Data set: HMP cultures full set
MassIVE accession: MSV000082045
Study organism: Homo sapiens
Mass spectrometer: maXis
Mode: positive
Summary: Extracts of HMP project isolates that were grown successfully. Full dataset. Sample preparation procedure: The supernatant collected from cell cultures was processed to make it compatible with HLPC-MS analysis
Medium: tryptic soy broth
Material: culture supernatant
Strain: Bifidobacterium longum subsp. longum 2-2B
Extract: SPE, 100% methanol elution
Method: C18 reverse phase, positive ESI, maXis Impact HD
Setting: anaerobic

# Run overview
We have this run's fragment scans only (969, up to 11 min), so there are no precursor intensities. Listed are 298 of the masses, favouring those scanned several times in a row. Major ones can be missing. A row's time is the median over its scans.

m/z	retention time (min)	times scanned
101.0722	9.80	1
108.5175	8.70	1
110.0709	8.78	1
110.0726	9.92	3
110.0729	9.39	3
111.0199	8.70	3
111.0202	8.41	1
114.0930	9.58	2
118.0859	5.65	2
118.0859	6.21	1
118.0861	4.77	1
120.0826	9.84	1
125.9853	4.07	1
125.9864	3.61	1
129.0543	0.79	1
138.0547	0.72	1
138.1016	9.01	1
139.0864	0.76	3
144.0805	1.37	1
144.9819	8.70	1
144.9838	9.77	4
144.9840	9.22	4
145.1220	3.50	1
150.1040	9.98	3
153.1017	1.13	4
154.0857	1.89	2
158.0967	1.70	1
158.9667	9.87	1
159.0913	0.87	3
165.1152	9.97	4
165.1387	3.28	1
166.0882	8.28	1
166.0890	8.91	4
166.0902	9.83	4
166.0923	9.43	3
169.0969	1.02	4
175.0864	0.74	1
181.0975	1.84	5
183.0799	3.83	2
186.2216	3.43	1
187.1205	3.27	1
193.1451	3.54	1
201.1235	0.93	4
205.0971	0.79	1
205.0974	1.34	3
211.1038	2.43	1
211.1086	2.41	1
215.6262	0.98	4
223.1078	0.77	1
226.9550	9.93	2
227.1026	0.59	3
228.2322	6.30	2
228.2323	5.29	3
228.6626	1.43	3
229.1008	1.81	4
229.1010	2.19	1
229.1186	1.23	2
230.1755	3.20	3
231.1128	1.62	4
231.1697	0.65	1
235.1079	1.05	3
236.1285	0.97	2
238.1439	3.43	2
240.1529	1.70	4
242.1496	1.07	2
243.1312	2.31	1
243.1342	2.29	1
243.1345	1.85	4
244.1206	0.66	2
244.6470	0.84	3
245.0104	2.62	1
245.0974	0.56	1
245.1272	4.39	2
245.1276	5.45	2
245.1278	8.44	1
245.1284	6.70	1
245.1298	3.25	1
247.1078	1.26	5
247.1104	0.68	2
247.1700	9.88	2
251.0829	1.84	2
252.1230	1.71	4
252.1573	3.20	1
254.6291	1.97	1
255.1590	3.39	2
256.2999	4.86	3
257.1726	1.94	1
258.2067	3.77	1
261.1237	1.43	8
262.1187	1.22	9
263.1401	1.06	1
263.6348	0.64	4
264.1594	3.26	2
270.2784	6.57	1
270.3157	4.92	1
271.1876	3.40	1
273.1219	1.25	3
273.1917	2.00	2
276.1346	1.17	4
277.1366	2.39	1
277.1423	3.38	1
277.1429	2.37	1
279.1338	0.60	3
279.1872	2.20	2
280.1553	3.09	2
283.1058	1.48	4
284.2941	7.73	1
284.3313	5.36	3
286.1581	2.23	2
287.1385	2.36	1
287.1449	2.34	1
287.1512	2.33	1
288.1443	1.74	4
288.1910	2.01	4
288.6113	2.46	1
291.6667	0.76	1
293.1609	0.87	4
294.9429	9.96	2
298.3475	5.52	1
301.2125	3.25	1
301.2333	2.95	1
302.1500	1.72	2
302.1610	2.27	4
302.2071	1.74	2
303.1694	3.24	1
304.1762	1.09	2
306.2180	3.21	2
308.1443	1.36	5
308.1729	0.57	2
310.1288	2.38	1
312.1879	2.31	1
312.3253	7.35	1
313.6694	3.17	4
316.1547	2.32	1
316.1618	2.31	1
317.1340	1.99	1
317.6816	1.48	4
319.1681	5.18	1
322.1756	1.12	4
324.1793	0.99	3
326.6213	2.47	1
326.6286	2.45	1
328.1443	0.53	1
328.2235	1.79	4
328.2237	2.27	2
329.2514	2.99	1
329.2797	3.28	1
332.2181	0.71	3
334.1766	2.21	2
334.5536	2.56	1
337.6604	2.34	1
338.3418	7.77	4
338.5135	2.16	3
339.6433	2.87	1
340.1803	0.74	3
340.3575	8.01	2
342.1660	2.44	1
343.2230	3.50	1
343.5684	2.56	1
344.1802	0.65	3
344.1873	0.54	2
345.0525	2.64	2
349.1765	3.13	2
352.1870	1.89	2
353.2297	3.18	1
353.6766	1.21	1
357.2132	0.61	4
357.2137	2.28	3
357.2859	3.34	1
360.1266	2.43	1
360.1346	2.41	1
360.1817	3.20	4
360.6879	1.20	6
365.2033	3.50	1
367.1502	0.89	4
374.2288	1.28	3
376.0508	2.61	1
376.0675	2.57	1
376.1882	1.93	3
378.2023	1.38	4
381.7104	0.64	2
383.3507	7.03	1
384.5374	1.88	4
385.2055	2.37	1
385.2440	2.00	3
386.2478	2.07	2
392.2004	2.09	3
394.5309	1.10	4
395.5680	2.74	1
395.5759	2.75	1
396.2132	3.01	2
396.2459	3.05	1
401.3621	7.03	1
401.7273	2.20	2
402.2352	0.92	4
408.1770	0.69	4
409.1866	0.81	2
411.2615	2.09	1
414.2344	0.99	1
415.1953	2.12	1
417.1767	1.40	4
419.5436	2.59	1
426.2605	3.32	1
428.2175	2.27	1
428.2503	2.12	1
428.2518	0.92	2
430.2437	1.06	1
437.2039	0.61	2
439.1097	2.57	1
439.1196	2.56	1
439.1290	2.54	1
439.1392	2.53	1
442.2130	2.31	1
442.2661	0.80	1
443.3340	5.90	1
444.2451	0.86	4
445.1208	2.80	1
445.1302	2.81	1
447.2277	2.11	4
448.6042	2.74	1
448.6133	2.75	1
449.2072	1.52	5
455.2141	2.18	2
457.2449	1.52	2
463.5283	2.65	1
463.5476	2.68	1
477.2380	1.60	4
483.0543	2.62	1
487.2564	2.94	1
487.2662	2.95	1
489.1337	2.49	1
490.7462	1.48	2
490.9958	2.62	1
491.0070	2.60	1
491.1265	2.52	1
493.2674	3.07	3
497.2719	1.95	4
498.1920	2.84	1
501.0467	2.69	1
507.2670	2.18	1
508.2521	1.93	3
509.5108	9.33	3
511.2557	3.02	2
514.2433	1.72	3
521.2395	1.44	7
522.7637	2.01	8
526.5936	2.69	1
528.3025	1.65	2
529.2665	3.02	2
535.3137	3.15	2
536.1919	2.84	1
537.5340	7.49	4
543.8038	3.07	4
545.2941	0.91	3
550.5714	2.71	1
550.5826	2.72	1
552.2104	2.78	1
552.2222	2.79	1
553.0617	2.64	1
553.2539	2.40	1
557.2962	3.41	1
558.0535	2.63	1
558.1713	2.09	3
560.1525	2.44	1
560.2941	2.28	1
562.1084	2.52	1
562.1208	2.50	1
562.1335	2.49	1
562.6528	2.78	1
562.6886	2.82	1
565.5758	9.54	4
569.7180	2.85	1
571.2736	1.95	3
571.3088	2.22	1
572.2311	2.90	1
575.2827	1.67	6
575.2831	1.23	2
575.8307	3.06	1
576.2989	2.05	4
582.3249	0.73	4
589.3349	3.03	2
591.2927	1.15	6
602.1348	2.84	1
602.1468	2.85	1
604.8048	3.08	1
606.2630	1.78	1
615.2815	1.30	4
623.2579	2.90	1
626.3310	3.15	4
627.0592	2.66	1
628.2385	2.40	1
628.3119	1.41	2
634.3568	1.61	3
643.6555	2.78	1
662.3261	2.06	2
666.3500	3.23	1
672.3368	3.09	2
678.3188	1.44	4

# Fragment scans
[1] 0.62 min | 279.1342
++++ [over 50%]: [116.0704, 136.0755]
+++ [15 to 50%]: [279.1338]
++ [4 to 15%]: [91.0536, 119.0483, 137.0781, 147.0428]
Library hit: tyrosyl-proline; C14H18N2O4; [M+H]+; NC(Cc1ccc(O)cc1)C(=O)N1CCCC1C(=O)O. Stereochemistry is not determined.
Peak formulas, by exact mass:
  91.0536 C7H7+ benzyl/tropylium
  116.0704 C5H10NO2+ (*N1CCCC1C(=O)O)
  119.0483 C8H7O+
  136.0755 C8H10NO+ tyrosine immonium
  147.0428 C9H7O2+
  279.1338 C14H19N2O4+ precursor

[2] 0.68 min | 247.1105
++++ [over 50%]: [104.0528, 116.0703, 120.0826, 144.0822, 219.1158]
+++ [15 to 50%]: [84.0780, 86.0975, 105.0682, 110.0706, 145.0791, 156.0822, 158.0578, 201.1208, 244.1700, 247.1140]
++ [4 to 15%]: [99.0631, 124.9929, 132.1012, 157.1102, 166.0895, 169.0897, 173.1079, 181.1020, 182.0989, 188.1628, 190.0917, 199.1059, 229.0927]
Tentatively Methionylproline, CSCCC(N)C(=O)N1CCCC1C(=O)O or a related isomer (C10H18N2O3S, [M+H]+). This scan alone may not settle the call. Confidence 0.69.
Peak formulas, by exact mass:
  104.0528 C4H10NS+
  116.0703 C5H10NO2+
  120.0826 C5H14NS+
  132.1012 C6H14NO2+
  145.0791 C6H13N2S+
  166.0895 C6H16NO2S+
  199.1059 C9H15N2O3+
  219.1158 C9H19N2O2S+

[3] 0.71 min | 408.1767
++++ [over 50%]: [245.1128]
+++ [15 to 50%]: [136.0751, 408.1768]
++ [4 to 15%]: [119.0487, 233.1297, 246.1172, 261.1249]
Likely Tyr-Pro-Glu, NC(Cc1ccc(O)cc1)C(=O)N1CCCC1C(=O)NC(CCC(=O)O)C(=O)O or a close isomer (C19H25N3O7, [M+H]+). Confidence 0.77.
Peak formulas, by exact mass:
  119.0487 C8H7O+
  136.0751 C8H10NO+
  245.1128 C10H17N2O5+
  261.1249 C17H15N3+•
  408.1768 C19H26N3O7+ precursor

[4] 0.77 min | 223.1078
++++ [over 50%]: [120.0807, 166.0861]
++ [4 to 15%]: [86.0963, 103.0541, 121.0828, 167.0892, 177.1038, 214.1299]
Likely Glycyl-phenylalanine, NCC(=O)NC(Cc1ccccc1)C(=O)O or a close isomer (C11H14N2O3, [M+H]+). Confidence 0.90. Likely class: Carboxylic acids and derivatives. This scan alone may not settle the call.
Peak formulas, by exact mass:
  86.0963 C5H12N+
  103.0541 C8H7+
  120.0807 C8H10N+
  166.0861 C9H12NO2+

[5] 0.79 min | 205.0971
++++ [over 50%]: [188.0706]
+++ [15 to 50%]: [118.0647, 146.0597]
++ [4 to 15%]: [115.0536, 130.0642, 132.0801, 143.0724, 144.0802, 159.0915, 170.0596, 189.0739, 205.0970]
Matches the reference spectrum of Tryptophan. Formula C11H12N2O2, ion [M+H]+, structure c1(CC(N)C(=O)O)c[nH]c2ccccc12. Could also be O=C(O)CNCc1c[nH]c2ccccc12.
Peak formulas, by exact mass:
  115.0536 C9H7+
  118.0647 C8H8N+
  130.0642 C9H8N+
  132.0801 C9H10N+
  144.0802 C10H10N+
  146.0597 C9H8NO+
  159.0915 C10H11N2+
  170.0596 C11H8NO+
  188.0706 C11H10NO2+
  205.0970 C11H13N2O2+ precursor

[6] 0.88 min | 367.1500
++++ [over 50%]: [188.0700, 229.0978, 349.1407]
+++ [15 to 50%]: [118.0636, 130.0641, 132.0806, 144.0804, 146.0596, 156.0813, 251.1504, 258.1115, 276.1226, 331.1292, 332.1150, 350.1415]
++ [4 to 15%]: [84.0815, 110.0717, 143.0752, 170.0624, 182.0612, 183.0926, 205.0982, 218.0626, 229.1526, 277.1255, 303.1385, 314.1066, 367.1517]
Likely 1-beta-D-Glucopyranosyl-L-tryptophan, NC(Cc1cn(C2OC(CO)C(O)C(O)C2O)c2ccccc12)C(=O)O or a close isomer (C17H22N2O7, [M+H]+). Confidence 0.82.
Peak formulas, by exact mass:
  84.0815 C5H10N+
  118.0636 C8H8N+
  130.0641 C9H8N+
  132.0806 C9H10N+
  144.0804 C10H10N+
  146.0596 C9H8NO+
  156.0813 C11H10N+
  188.0700 C11H10NO2+
  229.0978 C13H13N2O2+
  251.1504 C14H21NO3+•
  258.1115 C15H16NO3+
  276.1226 C15H18NO4+
  331.1292 C17H19N2O5+
  349.1407 C17H21N2O6+
  367.1517 C17H23N2O7+ precursor

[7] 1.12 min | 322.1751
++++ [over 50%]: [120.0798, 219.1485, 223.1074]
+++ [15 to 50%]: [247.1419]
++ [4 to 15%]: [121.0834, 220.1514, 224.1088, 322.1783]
Likely Val-Phe-Gly, CC(C)C(N)C(=O)NC(Cc1ccccc1)C(=O)NCC(=O)O or a close isomer (C16H23N3O4, [M+H]+). Confidence 0.79.
Peak formulas, by exact mass:
  120.0798 C8H10N+
  219.1485 C13H19N2O+
  223.1074 C11H15N2O3+
  247.1419 C14H19N2O2+
  322.1783 C16H24N3O4+ precursor

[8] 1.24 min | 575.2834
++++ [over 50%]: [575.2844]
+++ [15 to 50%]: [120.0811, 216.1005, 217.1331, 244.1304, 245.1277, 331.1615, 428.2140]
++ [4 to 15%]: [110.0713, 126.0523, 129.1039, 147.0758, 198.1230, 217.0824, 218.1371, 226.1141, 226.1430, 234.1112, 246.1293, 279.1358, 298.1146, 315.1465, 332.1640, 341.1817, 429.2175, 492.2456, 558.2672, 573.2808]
Likely NC(=O)CCC(NC(=O)C1CCCN1C(=O)C1CCCN1C(=O)C(N)Cc1ccccc1)C(=O)NC(CO)C(=O)O or a close isomer (C27H38N6O8, [M+H]+). Confidence 0.73. Likely class: Polypeptides.
Peak formulas, by exact mass:
  110.0713 C5H8N3+
  120.0811 C8H10N+
  126.0523 C4H6N4O+•
  147.0758 C5H11N2O3+
  198.1230 C9H16N3O2+
  216.1005 C13H14NO2+
  217.1331 C13H17N2O+
  226.1141 C5H16N5O5+
  226.1430 C12H20NO3+
  234.1112 C13H16NO3+
  245.1277 C14H17N2O2+
  298.1146 C11H16N5O5+
  331.1615 C13H23N4O6+
  341.1817 C15H25N4O5+
  492.2456 C23H34N5O7+

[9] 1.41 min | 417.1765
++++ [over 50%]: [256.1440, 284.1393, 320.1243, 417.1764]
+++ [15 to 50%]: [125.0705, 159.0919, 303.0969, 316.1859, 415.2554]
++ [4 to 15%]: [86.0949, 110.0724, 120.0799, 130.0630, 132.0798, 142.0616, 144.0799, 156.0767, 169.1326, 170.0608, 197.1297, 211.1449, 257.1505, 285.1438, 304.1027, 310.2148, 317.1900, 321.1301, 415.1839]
Likely O=C(O)CC(NC(=O)C(Cc1c[nH]c2ccccc12)NC(=O)C1CCCN1)C(=O)O or a close isomer (C20H24N4O6, [M+H]+). Confidence 0.78.
Peak formulas, by exact mass:
  86.0949 C5H12N+
  120.0799 C8H10N+
  125.0705 C6H9N2O+
  132.0798 C9H10N+
  142.0616 C5H8N3O2+
  144.0799 C10H10N+
  156.0767 C6H10N3O2+
  159.0919 C10H11N2+
  169.1326 C9H17N2O+
  170.0608 C11H8NO+
  211.1449 C11H19N2O2+
  256.1440 C15H18N3O+
  257.1505 C12H21N2O4+
  284.1393 C16H18N3O2+
  303.0969 C15H15N2O5+
  320.1243 C15H18N3O5+
  417.1764 C20H25N4O6+ precursor

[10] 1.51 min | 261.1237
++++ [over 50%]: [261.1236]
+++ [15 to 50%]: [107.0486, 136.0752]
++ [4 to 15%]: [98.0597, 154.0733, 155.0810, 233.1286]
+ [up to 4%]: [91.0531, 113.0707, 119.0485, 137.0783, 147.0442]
Neutral formula C14H16N2O3 ([M+H]+); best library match cyclo(tyrosyl-prolyl), SMILES O=C1C(Cc2ccc(O)cc2)N=C(O)C2CCCN12.
Peak formulas, by exact mass:
  91.0531 C7H7+ benzyl/tropylium
  98.0597 C5H8NO+
  107.0486 C7H7O+ hydroxybenzyl
  113.0707 C5H9N2O+
  119.0485 C8H7O+
  136.0752 C8H10NO+ tyrosine immonium
  147.0442 C9H7O2+
  154.0733 C7H10N2O2+•
  155.0810 C7H11N2O2+ (*C1N=C(O)C2CCCN2C1=O)
  233.1286 C13H17N2O2+
  261.1236 C14H17N2O3+ precursor

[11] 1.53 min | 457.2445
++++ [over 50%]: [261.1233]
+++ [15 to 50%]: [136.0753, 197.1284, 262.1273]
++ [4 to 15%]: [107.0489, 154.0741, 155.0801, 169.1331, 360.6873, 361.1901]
Tentatively Mabetailiamide, CC(C)C1NC(=O)C2CCCN2C(=O)C(Cc2ccc(O)cc2)NC(=O)C2CCCN2C1=O or a related isomer (C24H32N4O5, [M+H]+). Confidence 0.59.
Peak formulas, by exact mass:
  107.0489 C7H7O+
  136.0753 C8H10NO+
  155.0801 C7H11N2O2+
  169.1331 C9H17N2O+
  197.1284 C10H17N2O2+
  261.1233 C14H17N2O3+
  361.1901 C23H25N2O2+

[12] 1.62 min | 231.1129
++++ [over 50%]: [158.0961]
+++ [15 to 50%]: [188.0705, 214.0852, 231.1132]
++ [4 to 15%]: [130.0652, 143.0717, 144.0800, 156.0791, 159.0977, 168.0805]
Putatively Tetrahydroharman-3-carboxylic acid (C13H14N2O2, [M+H]+): CC1NC(C(=O)O)Cc2c1[nH]c1ccccc21 A positional isomer or stereoisomer could give the same spectrum.
Peak formulas, by exact mass:
  130.0652 C9H8N+ indolylmethyl (quinolinium)
  143.0717 C10H9N+•
  144.0800 C10H10N+
  158.0961 C11H12N+
  168.0805 C12H10N+
  188.0705 C11H10NO2+
  214.0852 C13H12NO2+
  231.1132 C13H15N2O2+ precursor

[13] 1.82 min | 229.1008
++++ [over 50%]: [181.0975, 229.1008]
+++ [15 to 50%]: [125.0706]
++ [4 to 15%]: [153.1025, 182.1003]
Tentatively cyclo(methionylpropyl), CSCCC1NC(=O)C2CCCN2C1=O or a related isomer (C10H16N2O2S, [M+H]+). Confidence 0.60.
Peak formulas, by exact mass:
  125.0706 C6H9N2O+
  153.1025 C8H13N2O+
  181.0975 C9H13N2O2+
  229.1008 C10H17N2O2S+ precursor

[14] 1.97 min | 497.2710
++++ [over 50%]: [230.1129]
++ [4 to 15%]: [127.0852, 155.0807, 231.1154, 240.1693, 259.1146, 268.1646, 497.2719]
Tentatively CCC(C)C(NC(=O)C1CCCN1C(=O)CN)C(=O)N1CCCC1C(=O)NC(CC(N)=O)C(=O)O or a related isomer (C22H36N6O7, [M+H]+). Confidence 0.52.
Peak formulas, by exact mass:
  127.0852 C6H11N2O+
  155.0807 C7H11N2O2+
  230.1129 C9H16N3O4+
  240.1693 C12H22N3O2+
  259.1146 C8H15N6O4+
  268.1646 C13H22N3O3+
  497.2719 C22H37N6O7+ precursor

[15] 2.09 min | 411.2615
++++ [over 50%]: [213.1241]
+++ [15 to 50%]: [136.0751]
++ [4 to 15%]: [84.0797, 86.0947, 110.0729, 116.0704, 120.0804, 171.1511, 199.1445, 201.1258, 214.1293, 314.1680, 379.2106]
Tentatively CC(C)C(N)C(=O)NC(C(=O)N1CCCC1C(=O)N1CCCC1C(=O)O)C(C)C or a related isomer (C20H34N4O5, [M+H]+). Confidence 0.59.
Peak formulas, by exact mass:
  84.0797 C5H10N+
  116.0704 C5H10NO2+
  120.0804 C8H10N+
  136.0751 C8H10NO+
  199.1445 C10H19N2O2+
  201.1258 C14H17O+
  213.1241 C10H17N2O3+
  314.1680 C14H24N3O5+

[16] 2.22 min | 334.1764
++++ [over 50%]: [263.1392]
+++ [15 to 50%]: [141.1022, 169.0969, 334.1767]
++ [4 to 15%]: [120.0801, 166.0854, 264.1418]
Likely Ala-Pro-Phe, CC(N)C(=O)N1CCCC1C(=O)NC(Cc1ccccc1)C(=O)O or a close isomer (C17H23N3O4, [M+H]+). Confidence 0.75.
Peak formulas, by exact mass:
  120.0801 C8H10N+
  141.1022 C7H13N2O+
  166.0854 C9H12NO2+
  169.0969 C8H13N2O2+
  263.1392 C14H19N2O3+
  334.1767 C17H24N3O4+ precursor

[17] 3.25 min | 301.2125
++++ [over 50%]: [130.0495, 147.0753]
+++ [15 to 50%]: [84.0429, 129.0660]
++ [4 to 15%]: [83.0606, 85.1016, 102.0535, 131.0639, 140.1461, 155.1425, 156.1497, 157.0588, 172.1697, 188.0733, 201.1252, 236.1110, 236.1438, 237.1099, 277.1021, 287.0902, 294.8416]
[M+H]+ of C15H28N2O4; best candidate, uncertain: Gln-C10:0, CCCCCCCCCC(=O)NC(CCC(N)=O)C(=O)O. Confidence 0.63.
Structure candidates for C15H28N2O4 [M+H]+, most likely first:
  Gln-C10:0, CCCCCCCCCC(=O)NC(CCC(N)=O)C(=O)O, p=0.63
  2-amino-5-(decanoylamino)-5-oxopentanoic acid, CCCCCCCCCC(=O)NC(=O)CCC(N)C(=O)O, p=0.04
  none of these, p=0.33
Peak formulas, by exact mass:
  83.0606 C4H7N2+
  84.0429 C4H6NO+
  85.1016 C6H13+
  102.0535 C4H8NO2+
  129.0660 C5H9N2O2+
  130.0495 C5H8NO3+
  147.0753 C5H11N2O3+
  155.1425 C10H19O+
  172.1697 C10H22NO+

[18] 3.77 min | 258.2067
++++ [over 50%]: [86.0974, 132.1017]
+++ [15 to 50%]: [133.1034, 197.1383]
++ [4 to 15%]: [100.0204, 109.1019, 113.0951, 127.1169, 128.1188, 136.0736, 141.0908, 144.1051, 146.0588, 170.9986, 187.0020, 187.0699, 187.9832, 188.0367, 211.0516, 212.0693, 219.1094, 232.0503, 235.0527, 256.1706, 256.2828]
Tentatively Leu-C8:0, CCCCCCCC(=O)NC(CC(C)C)C(=O)O or a related isomer (C14H27NO3, [M+H]+). Confidence 0.58.
Structure candidates for C14H27NO3 [M+H]+, most likely first:
  Leu-C8:0, CCCCCCCC(=O)NC(CC(C)C)C(=O)O, p=0.31
  2-(octanoylamino)hexanoic acid, CCCCCCCC(=O)NC(CCCC)C(=O)O, p=0.13
  2-(6-methylheptanoylamino)hexanoic acid, CCCCC(NC(=O)CCCCC(C)C)C(=O)O, p=0.05
  none of these, p=0.51
Peak formulas, by exact mass:
  86.0974 C5H12N+
  109.1019 C8H13+
  113.0951 C7H13O+
  132.1017 C6H14NO2+
  141.0908 C8H13O2+

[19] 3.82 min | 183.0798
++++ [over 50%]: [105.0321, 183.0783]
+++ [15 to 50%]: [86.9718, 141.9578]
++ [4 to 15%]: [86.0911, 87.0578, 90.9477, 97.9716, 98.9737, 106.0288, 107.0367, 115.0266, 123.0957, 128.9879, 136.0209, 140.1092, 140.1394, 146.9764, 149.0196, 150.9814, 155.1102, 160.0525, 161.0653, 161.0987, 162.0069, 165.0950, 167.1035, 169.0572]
[M+H]+ of C13H10O; best candidate, uncertain: Benzophenone, O=C(c1ccccc1)c1ccccc1.

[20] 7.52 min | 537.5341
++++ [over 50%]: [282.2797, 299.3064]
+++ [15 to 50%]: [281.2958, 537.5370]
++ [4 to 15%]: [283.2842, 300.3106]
Tentatively N-[2-(hexadecanoylamino)ethyl]hexadecanamide, CCCCCCCCCCCCCCCC(=O)NCCNC(=O)CCCCCCCCCCCCCCC or a related isomer (C34H68N2O2, [M+H]+). Confidence 0.68.
Peak formulas, by exact mass:
  281.2958 C18H37N2+
  282.2797 C18H36NO+
  299.3064 C18H39N2O+
  537.5370 C34H69N2O2+ precursor

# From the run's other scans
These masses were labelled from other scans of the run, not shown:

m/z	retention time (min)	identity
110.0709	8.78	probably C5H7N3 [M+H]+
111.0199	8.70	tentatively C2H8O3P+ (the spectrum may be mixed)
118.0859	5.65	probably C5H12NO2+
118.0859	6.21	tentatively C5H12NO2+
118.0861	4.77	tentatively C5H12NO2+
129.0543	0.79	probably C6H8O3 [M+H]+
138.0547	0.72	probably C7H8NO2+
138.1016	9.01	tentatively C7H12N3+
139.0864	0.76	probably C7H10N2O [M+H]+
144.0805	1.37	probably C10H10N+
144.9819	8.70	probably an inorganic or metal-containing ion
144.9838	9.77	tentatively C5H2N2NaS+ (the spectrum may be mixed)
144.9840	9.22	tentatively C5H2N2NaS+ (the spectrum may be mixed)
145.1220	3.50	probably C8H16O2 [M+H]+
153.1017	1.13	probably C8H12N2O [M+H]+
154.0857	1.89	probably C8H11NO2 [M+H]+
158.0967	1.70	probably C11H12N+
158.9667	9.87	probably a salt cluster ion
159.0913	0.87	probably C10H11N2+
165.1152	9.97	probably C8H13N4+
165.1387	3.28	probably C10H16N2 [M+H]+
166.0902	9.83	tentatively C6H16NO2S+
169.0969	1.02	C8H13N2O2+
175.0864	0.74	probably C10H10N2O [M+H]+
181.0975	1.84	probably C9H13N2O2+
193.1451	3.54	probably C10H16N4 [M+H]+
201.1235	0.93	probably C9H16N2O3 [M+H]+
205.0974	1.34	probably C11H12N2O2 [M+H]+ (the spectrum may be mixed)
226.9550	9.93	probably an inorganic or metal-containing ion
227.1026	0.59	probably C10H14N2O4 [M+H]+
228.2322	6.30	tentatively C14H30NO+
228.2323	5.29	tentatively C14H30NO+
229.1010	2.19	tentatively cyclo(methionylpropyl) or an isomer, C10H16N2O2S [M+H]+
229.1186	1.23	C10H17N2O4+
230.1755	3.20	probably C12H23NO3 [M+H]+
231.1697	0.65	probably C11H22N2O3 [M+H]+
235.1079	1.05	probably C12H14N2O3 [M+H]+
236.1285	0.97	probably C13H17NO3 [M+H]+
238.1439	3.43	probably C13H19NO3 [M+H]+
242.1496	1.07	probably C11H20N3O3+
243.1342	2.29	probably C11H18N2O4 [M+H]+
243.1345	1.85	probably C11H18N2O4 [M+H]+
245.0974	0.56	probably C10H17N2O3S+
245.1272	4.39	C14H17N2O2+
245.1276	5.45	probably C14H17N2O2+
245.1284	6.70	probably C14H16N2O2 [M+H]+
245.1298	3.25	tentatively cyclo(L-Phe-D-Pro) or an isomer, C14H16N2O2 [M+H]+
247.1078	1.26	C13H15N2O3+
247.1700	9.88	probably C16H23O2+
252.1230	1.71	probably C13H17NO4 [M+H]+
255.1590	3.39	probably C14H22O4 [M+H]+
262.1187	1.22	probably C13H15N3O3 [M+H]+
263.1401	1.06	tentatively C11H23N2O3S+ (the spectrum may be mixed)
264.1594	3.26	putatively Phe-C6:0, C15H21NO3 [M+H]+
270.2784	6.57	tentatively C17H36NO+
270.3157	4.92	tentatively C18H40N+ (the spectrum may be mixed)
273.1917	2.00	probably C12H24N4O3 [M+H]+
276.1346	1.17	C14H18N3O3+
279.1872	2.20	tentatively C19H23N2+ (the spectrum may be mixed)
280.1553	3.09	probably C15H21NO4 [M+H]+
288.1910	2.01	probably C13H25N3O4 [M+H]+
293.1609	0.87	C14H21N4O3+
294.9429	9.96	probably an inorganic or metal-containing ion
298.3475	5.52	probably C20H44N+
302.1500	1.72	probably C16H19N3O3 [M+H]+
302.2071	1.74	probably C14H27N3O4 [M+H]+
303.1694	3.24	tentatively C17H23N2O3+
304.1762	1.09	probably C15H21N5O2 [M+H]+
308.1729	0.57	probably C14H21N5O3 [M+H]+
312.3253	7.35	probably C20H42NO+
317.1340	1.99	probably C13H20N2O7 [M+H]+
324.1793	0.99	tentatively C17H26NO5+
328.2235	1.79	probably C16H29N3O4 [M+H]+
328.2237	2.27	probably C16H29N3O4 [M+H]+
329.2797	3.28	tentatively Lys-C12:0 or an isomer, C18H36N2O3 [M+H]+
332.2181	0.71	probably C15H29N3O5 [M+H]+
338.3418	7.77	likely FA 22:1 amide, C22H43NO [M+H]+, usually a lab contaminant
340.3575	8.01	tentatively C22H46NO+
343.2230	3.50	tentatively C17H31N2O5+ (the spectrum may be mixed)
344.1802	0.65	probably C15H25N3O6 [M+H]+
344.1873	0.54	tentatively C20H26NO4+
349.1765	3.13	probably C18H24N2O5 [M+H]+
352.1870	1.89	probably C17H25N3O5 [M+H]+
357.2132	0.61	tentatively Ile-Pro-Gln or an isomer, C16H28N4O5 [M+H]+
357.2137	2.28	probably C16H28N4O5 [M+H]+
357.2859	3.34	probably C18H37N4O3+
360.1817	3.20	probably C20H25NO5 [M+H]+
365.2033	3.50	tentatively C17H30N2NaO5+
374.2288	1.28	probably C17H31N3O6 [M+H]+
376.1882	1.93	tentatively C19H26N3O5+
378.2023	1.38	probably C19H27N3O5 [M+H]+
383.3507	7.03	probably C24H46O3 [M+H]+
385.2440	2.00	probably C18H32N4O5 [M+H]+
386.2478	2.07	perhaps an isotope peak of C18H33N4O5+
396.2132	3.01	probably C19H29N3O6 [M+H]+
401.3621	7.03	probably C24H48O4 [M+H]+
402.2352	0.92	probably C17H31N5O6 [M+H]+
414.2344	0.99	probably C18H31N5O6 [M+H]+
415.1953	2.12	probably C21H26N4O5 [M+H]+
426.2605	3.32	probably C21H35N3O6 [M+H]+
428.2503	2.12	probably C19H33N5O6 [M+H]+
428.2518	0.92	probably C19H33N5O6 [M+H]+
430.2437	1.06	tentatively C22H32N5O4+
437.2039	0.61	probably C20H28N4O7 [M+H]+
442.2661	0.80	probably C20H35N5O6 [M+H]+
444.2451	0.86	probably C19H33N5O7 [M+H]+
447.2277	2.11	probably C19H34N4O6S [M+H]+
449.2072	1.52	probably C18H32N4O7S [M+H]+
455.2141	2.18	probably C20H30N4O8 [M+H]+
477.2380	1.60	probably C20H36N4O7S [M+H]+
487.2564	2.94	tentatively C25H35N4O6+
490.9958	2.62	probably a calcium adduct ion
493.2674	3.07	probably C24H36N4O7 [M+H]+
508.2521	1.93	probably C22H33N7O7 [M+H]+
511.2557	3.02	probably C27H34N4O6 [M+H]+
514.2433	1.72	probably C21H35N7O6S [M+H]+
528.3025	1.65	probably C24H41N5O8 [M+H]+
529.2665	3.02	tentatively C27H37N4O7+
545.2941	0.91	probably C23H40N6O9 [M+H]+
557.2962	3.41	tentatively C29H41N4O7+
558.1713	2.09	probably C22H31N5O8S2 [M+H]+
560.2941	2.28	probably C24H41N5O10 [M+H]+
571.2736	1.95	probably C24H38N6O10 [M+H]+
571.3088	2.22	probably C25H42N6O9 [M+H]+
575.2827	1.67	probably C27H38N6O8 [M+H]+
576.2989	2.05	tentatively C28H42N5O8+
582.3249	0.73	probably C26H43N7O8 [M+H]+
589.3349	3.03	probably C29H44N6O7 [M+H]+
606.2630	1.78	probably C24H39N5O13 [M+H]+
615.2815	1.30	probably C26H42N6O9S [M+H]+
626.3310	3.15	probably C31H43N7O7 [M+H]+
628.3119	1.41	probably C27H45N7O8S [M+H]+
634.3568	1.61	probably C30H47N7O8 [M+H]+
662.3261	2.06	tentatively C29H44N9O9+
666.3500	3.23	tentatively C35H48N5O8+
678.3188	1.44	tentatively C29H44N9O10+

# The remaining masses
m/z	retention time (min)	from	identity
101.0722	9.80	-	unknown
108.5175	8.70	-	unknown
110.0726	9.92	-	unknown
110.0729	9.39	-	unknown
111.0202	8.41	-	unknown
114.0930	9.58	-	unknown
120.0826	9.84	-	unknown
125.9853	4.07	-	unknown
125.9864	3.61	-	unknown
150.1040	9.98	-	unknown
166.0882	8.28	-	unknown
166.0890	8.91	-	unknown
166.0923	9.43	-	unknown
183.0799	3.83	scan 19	tentatively Benzophenone, C13H10O [M+H]+, usually a lab contaminant
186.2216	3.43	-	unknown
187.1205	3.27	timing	probably [M+Na]+ of the molecule that gives 165.1387 (C10H16N2)
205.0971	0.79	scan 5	putatively Tryptophan or an isomer, C11H12N2O2 [M+H]+
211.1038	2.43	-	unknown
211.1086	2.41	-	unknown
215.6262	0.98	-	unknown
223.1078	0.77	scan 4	likely Glycyl-phenylalanine or an isomer, C11H14N2O3 [M+H]+
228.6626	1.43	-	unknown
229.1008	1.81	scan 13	tentatively cyclo(methionylpropyl) or an isomer, C10H16N2O2S [M+H]+
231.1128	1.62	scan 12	putatively Tetrahydroharman-3-carboxylic acid, C13H14N2O2 [M+H]+
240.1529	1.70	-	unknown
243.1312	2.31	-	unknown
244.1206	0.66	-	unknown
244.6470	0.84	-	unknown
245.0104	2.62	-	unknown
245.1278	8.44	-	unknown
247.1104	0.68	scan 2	tentatively Methionylproline or an isomer, C10H18N2O3S [M+H]+
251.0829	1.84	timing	probably [M+Na]+ of the molecule that gives 229.1008 (tentatively cyclo(methionylpropyl) or an isomer)
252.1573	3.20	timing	probably [M+Na]+ of the molecule that gives 230.1755 (C12H23NO3)
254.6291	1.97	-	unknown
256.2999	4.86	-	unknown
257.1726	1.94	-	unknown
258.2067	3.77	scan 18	tentatively Leu-C8:0 or an isomer, C14H27NO3 [M+H]+
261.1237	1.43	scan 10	putatively cyclo(tyrosyl-prolyl), C14H16N2O3 [M+H]+
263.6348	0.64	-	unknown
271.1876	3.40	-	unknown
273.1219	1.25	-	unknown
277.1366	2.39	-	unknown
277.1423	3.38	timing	probably [M+Na]+ of the molecule that gives 255.1590 (C14H22O4)
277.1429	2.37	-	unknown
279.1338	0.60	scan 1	putatively tyrosyl-proline, C14H18N2O4 [M+H]+
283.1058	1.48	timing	probably [M+Na]+ of the molecule that gives 261.1237 (putatively cyclo(tyrosyl-prolyl))
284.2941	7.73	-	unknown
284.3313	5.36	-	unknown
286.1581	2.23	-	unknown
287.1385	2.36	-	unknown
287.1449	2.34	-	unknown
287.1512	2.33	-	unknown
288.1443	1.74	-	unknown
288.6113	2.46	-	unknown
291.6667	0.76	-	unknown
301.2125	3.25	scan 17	tentatively Gln-C10:0, C15H28N2O4 [M+H]+
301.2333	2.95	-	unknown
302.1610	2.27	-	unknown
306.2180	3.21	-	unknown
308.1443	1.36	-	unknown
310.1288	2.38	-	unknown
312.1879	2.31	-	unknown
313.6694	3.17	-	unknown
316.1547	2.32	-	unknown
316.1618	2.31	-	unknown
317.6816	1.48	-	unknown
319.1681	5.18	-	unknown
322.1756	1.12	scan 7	likely Val-Phe-Gly or an isomer, C16H23N3O4 [M+H]+
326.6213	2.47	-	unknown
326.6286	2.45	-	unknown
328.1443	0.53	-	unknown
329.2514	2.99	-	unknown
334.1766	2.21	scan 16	likely Ala-Pro-Phe or an isomer, C17H23N3O4 [M+H]+
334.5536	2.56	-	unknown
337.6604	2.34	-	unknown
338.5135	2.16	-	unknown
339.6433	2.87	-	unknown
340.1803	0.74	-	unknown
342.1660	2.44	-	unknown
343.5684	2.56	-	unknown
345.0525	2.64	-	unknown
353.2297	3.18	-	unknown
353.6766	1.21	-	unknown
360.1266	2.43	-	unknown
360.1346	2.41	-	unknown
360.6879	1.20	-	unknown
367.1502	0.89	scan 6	likely 1-beta-D-Glucopyranosyl-L-tryptophan or an isomer, C17H22N2O7 [M+H]+
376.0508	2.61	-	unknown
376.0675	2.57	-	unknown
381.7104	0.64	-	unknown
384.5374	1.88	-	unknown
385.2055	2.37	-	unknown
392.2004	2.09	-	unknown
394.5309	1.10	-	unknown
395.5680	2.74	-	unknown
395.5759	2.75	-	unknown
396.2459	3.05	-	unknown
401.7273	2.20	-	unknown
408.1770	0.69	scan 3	likely Tyr-Pro-Glu or an isomer, C19H25N3O7 [M+H]+
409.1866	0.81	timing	probably [2M+H]+ of the molecule that gives 205.0971 (putatively Tryptophan or an isomer)
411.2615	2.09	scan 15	tentatively CC(C)C(N)C(=O)NC(C(=O)N1CCCC1C(=O)N1CCCC1C(=O)O)C(C)C or an isomer, C20H34N4O5 [M+H]+
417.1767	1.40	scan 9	likely O=C(O)CC(NC(=O)C(Cc1c[nH]c2ccccc12)NC(=O)C1CCCN1)C(=O)O or an isomer, C20H24N4O6 [M+H]+
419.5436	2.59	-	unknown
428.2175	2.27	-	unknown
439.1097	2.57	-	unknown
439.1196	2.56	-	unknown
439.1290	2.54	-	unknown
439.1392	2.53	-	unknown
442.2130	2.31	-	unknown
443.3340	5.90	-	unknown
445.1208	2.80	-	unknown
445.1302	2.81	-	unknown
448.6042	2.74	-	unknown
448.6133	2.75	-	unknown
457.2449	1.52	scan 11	tentatively Mabetailiamide or an isomer, C24H32N4O5 [M+H]+
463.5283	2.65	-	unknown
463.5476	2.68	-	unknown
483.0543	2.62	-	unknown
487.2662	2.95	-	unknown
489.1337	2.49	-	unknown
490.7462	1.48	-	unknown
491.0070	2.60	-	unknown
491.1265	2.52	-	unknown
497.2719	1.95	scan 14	tentatively CCC(C)C(NC(=O)C1CCCN1C(=O)CN)C(=O)N1CCCC1C(=O)NC(CC(N)=O)C(=O)O or an isomer, C22H36N6O7 [M+H]+
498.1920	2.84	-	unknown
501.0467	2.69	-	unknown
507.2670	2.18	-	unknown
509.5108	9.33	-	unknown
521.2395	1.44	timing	probably [2M+H]+ of the molecule that gives 261.1237 (putatively cyclo(tyrosyl-prolyl))
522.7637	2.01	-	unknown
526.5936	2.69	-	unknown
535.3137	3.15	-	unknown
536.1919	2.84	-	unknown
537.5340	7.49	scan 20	tentatively N-[2-(hexadecanoylamino)ethyl]hexadecanamide or an isomer, C34H68N2O2 [M+H]+, usually a lab contaminant
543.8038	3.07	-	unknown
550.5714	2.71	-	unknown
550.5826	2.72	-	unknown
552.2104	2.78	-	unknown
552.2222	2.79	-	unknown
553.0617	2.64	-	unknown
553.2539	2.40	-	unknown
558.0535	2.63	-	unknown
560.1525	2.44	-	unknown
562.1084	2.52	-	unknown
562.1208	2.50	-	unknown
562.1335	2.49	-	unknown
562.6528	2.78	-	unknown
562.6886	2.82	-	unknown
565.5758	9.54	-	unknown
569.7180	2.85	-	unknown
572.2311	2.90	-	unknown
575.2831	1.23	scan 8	likely NC(=O)CCC(NC(=O)C1CCCN1C(=O)C1CCCN1C(=O)C(N)Cc1ccccc1)C(=O)NC(CO)C(=O)O or an isomer, C27H38N6O8 [M+H]+
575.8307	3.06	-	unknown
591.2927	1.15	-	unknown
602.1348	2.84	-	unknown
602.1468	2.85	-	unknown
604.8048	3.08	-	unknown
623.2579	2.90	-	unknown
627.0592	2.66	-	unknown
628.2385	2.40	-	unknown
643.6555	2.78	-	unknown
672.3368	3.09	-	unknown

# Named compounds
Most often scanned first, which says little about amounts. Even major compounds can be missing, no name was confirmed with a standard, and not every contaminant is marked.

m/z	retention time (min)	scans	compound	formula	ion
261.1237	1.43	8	putatively cyclo(tyrosyl-prolyl)	C14H16N2O3	[M+H]+
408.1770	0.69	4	likely Tyr-Pro-Glu or an isomer	C19H25N3O7	[M+H]+
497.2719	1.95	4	tentatively CCC(C)C(NC(=O)C1CCCN1C(=O)CN)C(=O)N1CCCC1C(=O)NC(CC(N)=O)C(=O)O or an isomer	C22H36N6O7	[M+H]+
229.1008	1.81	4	tentatively cyclo(methionylpropyl) or an isomer	C10H16N2O2S	[M+H]+
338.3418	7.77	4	likely FA 22:1 amide, usually a lab contaminant	C22H43NO	[M+H]+
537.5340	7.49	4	tentatively N-[2-(hexadecanoylamino)ethyl]hexadecanamide or an isomer, usually a lab contaminant	C34H68N2O2	[M+H]+
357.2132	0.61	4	tentatively Ile-Pro-Gln or an isomer	C16H28N4O5	[M+H]+
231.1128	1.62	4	putatively Tetrahydroharman-3-carboxylic acid	C13H14N2O2	[M+H]+
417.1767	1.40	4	likely O=C(O)CC(NC(=O)C(Cc1c[nH]c2ccccc12)NC(=O)C1CCCN1)C(=O)O or an isomer	C20H24N4O6	[M+H]+
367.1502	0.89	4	likely 1-beta-D-Glucopyranosyl-L-tryptophan or an isomer	C17H22N2O7	[M+H]+
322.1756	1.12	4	likely Val-Phe-Gly or an isomer	C16H23N3O4	[M+H]+
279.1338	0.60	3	putatively tyrosyl-proline	C14H18N2O4	[M+H]+
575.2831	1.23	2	likely NC(=O)CCC(NC(=O)C1CCCN1C(=O)C1CCCN1C(=O)C(N)Cc1ccccc1)C(=O)NC(CO)C(=O)O or an isomer	C27H38N6O8	[M+H]+
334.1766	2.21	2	likely Ala-Pro-Phe or an isomer	C17H23N3O4	[M+H]+
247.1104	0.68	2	tentatively Methionylproline or an isomer	C10H18N2O3S	[M+H]+
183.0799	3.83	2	tentatively Benzophenone, usually a lab contaminant	C13H10O	[M+H]+
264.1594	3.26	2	putatively Phe-C6:0	C15H21NO3	[M+H]+
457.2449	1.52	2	tentatively Mabetailiamide or an isomer	C24H32N4O5	[M+H]+
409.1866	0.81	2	putatively Tryptophan or an isomer	C11H12N2O2	probably [2M+H]+
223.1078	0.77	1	likely Glycyl-phenylalanine or an isomer	C11H14N2O3	[M+H]+
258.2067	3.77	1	tentatively Leu-C8:0 or an isomer	C14H27NO3	[M+H]+
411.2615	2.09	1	tentatively CC(C)C(N)C(=O)NC(C(=O)N1CCCC1C(=O)N1CCCC1C(=O)O)C(C)C or an isomer	C20H34N4O5	[M+H]+
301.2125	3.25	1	tentatively Gln-C10:0	C15H28N2O4	[M+H]+
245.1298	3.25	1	tentatively cyclo(L-Phe-D-Pro) or an isomer	C14H16N2O2	[M+H]+
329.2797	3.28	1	tentatively Lys-C12:0 or an isomer	C18H36N2O3	[M+H]+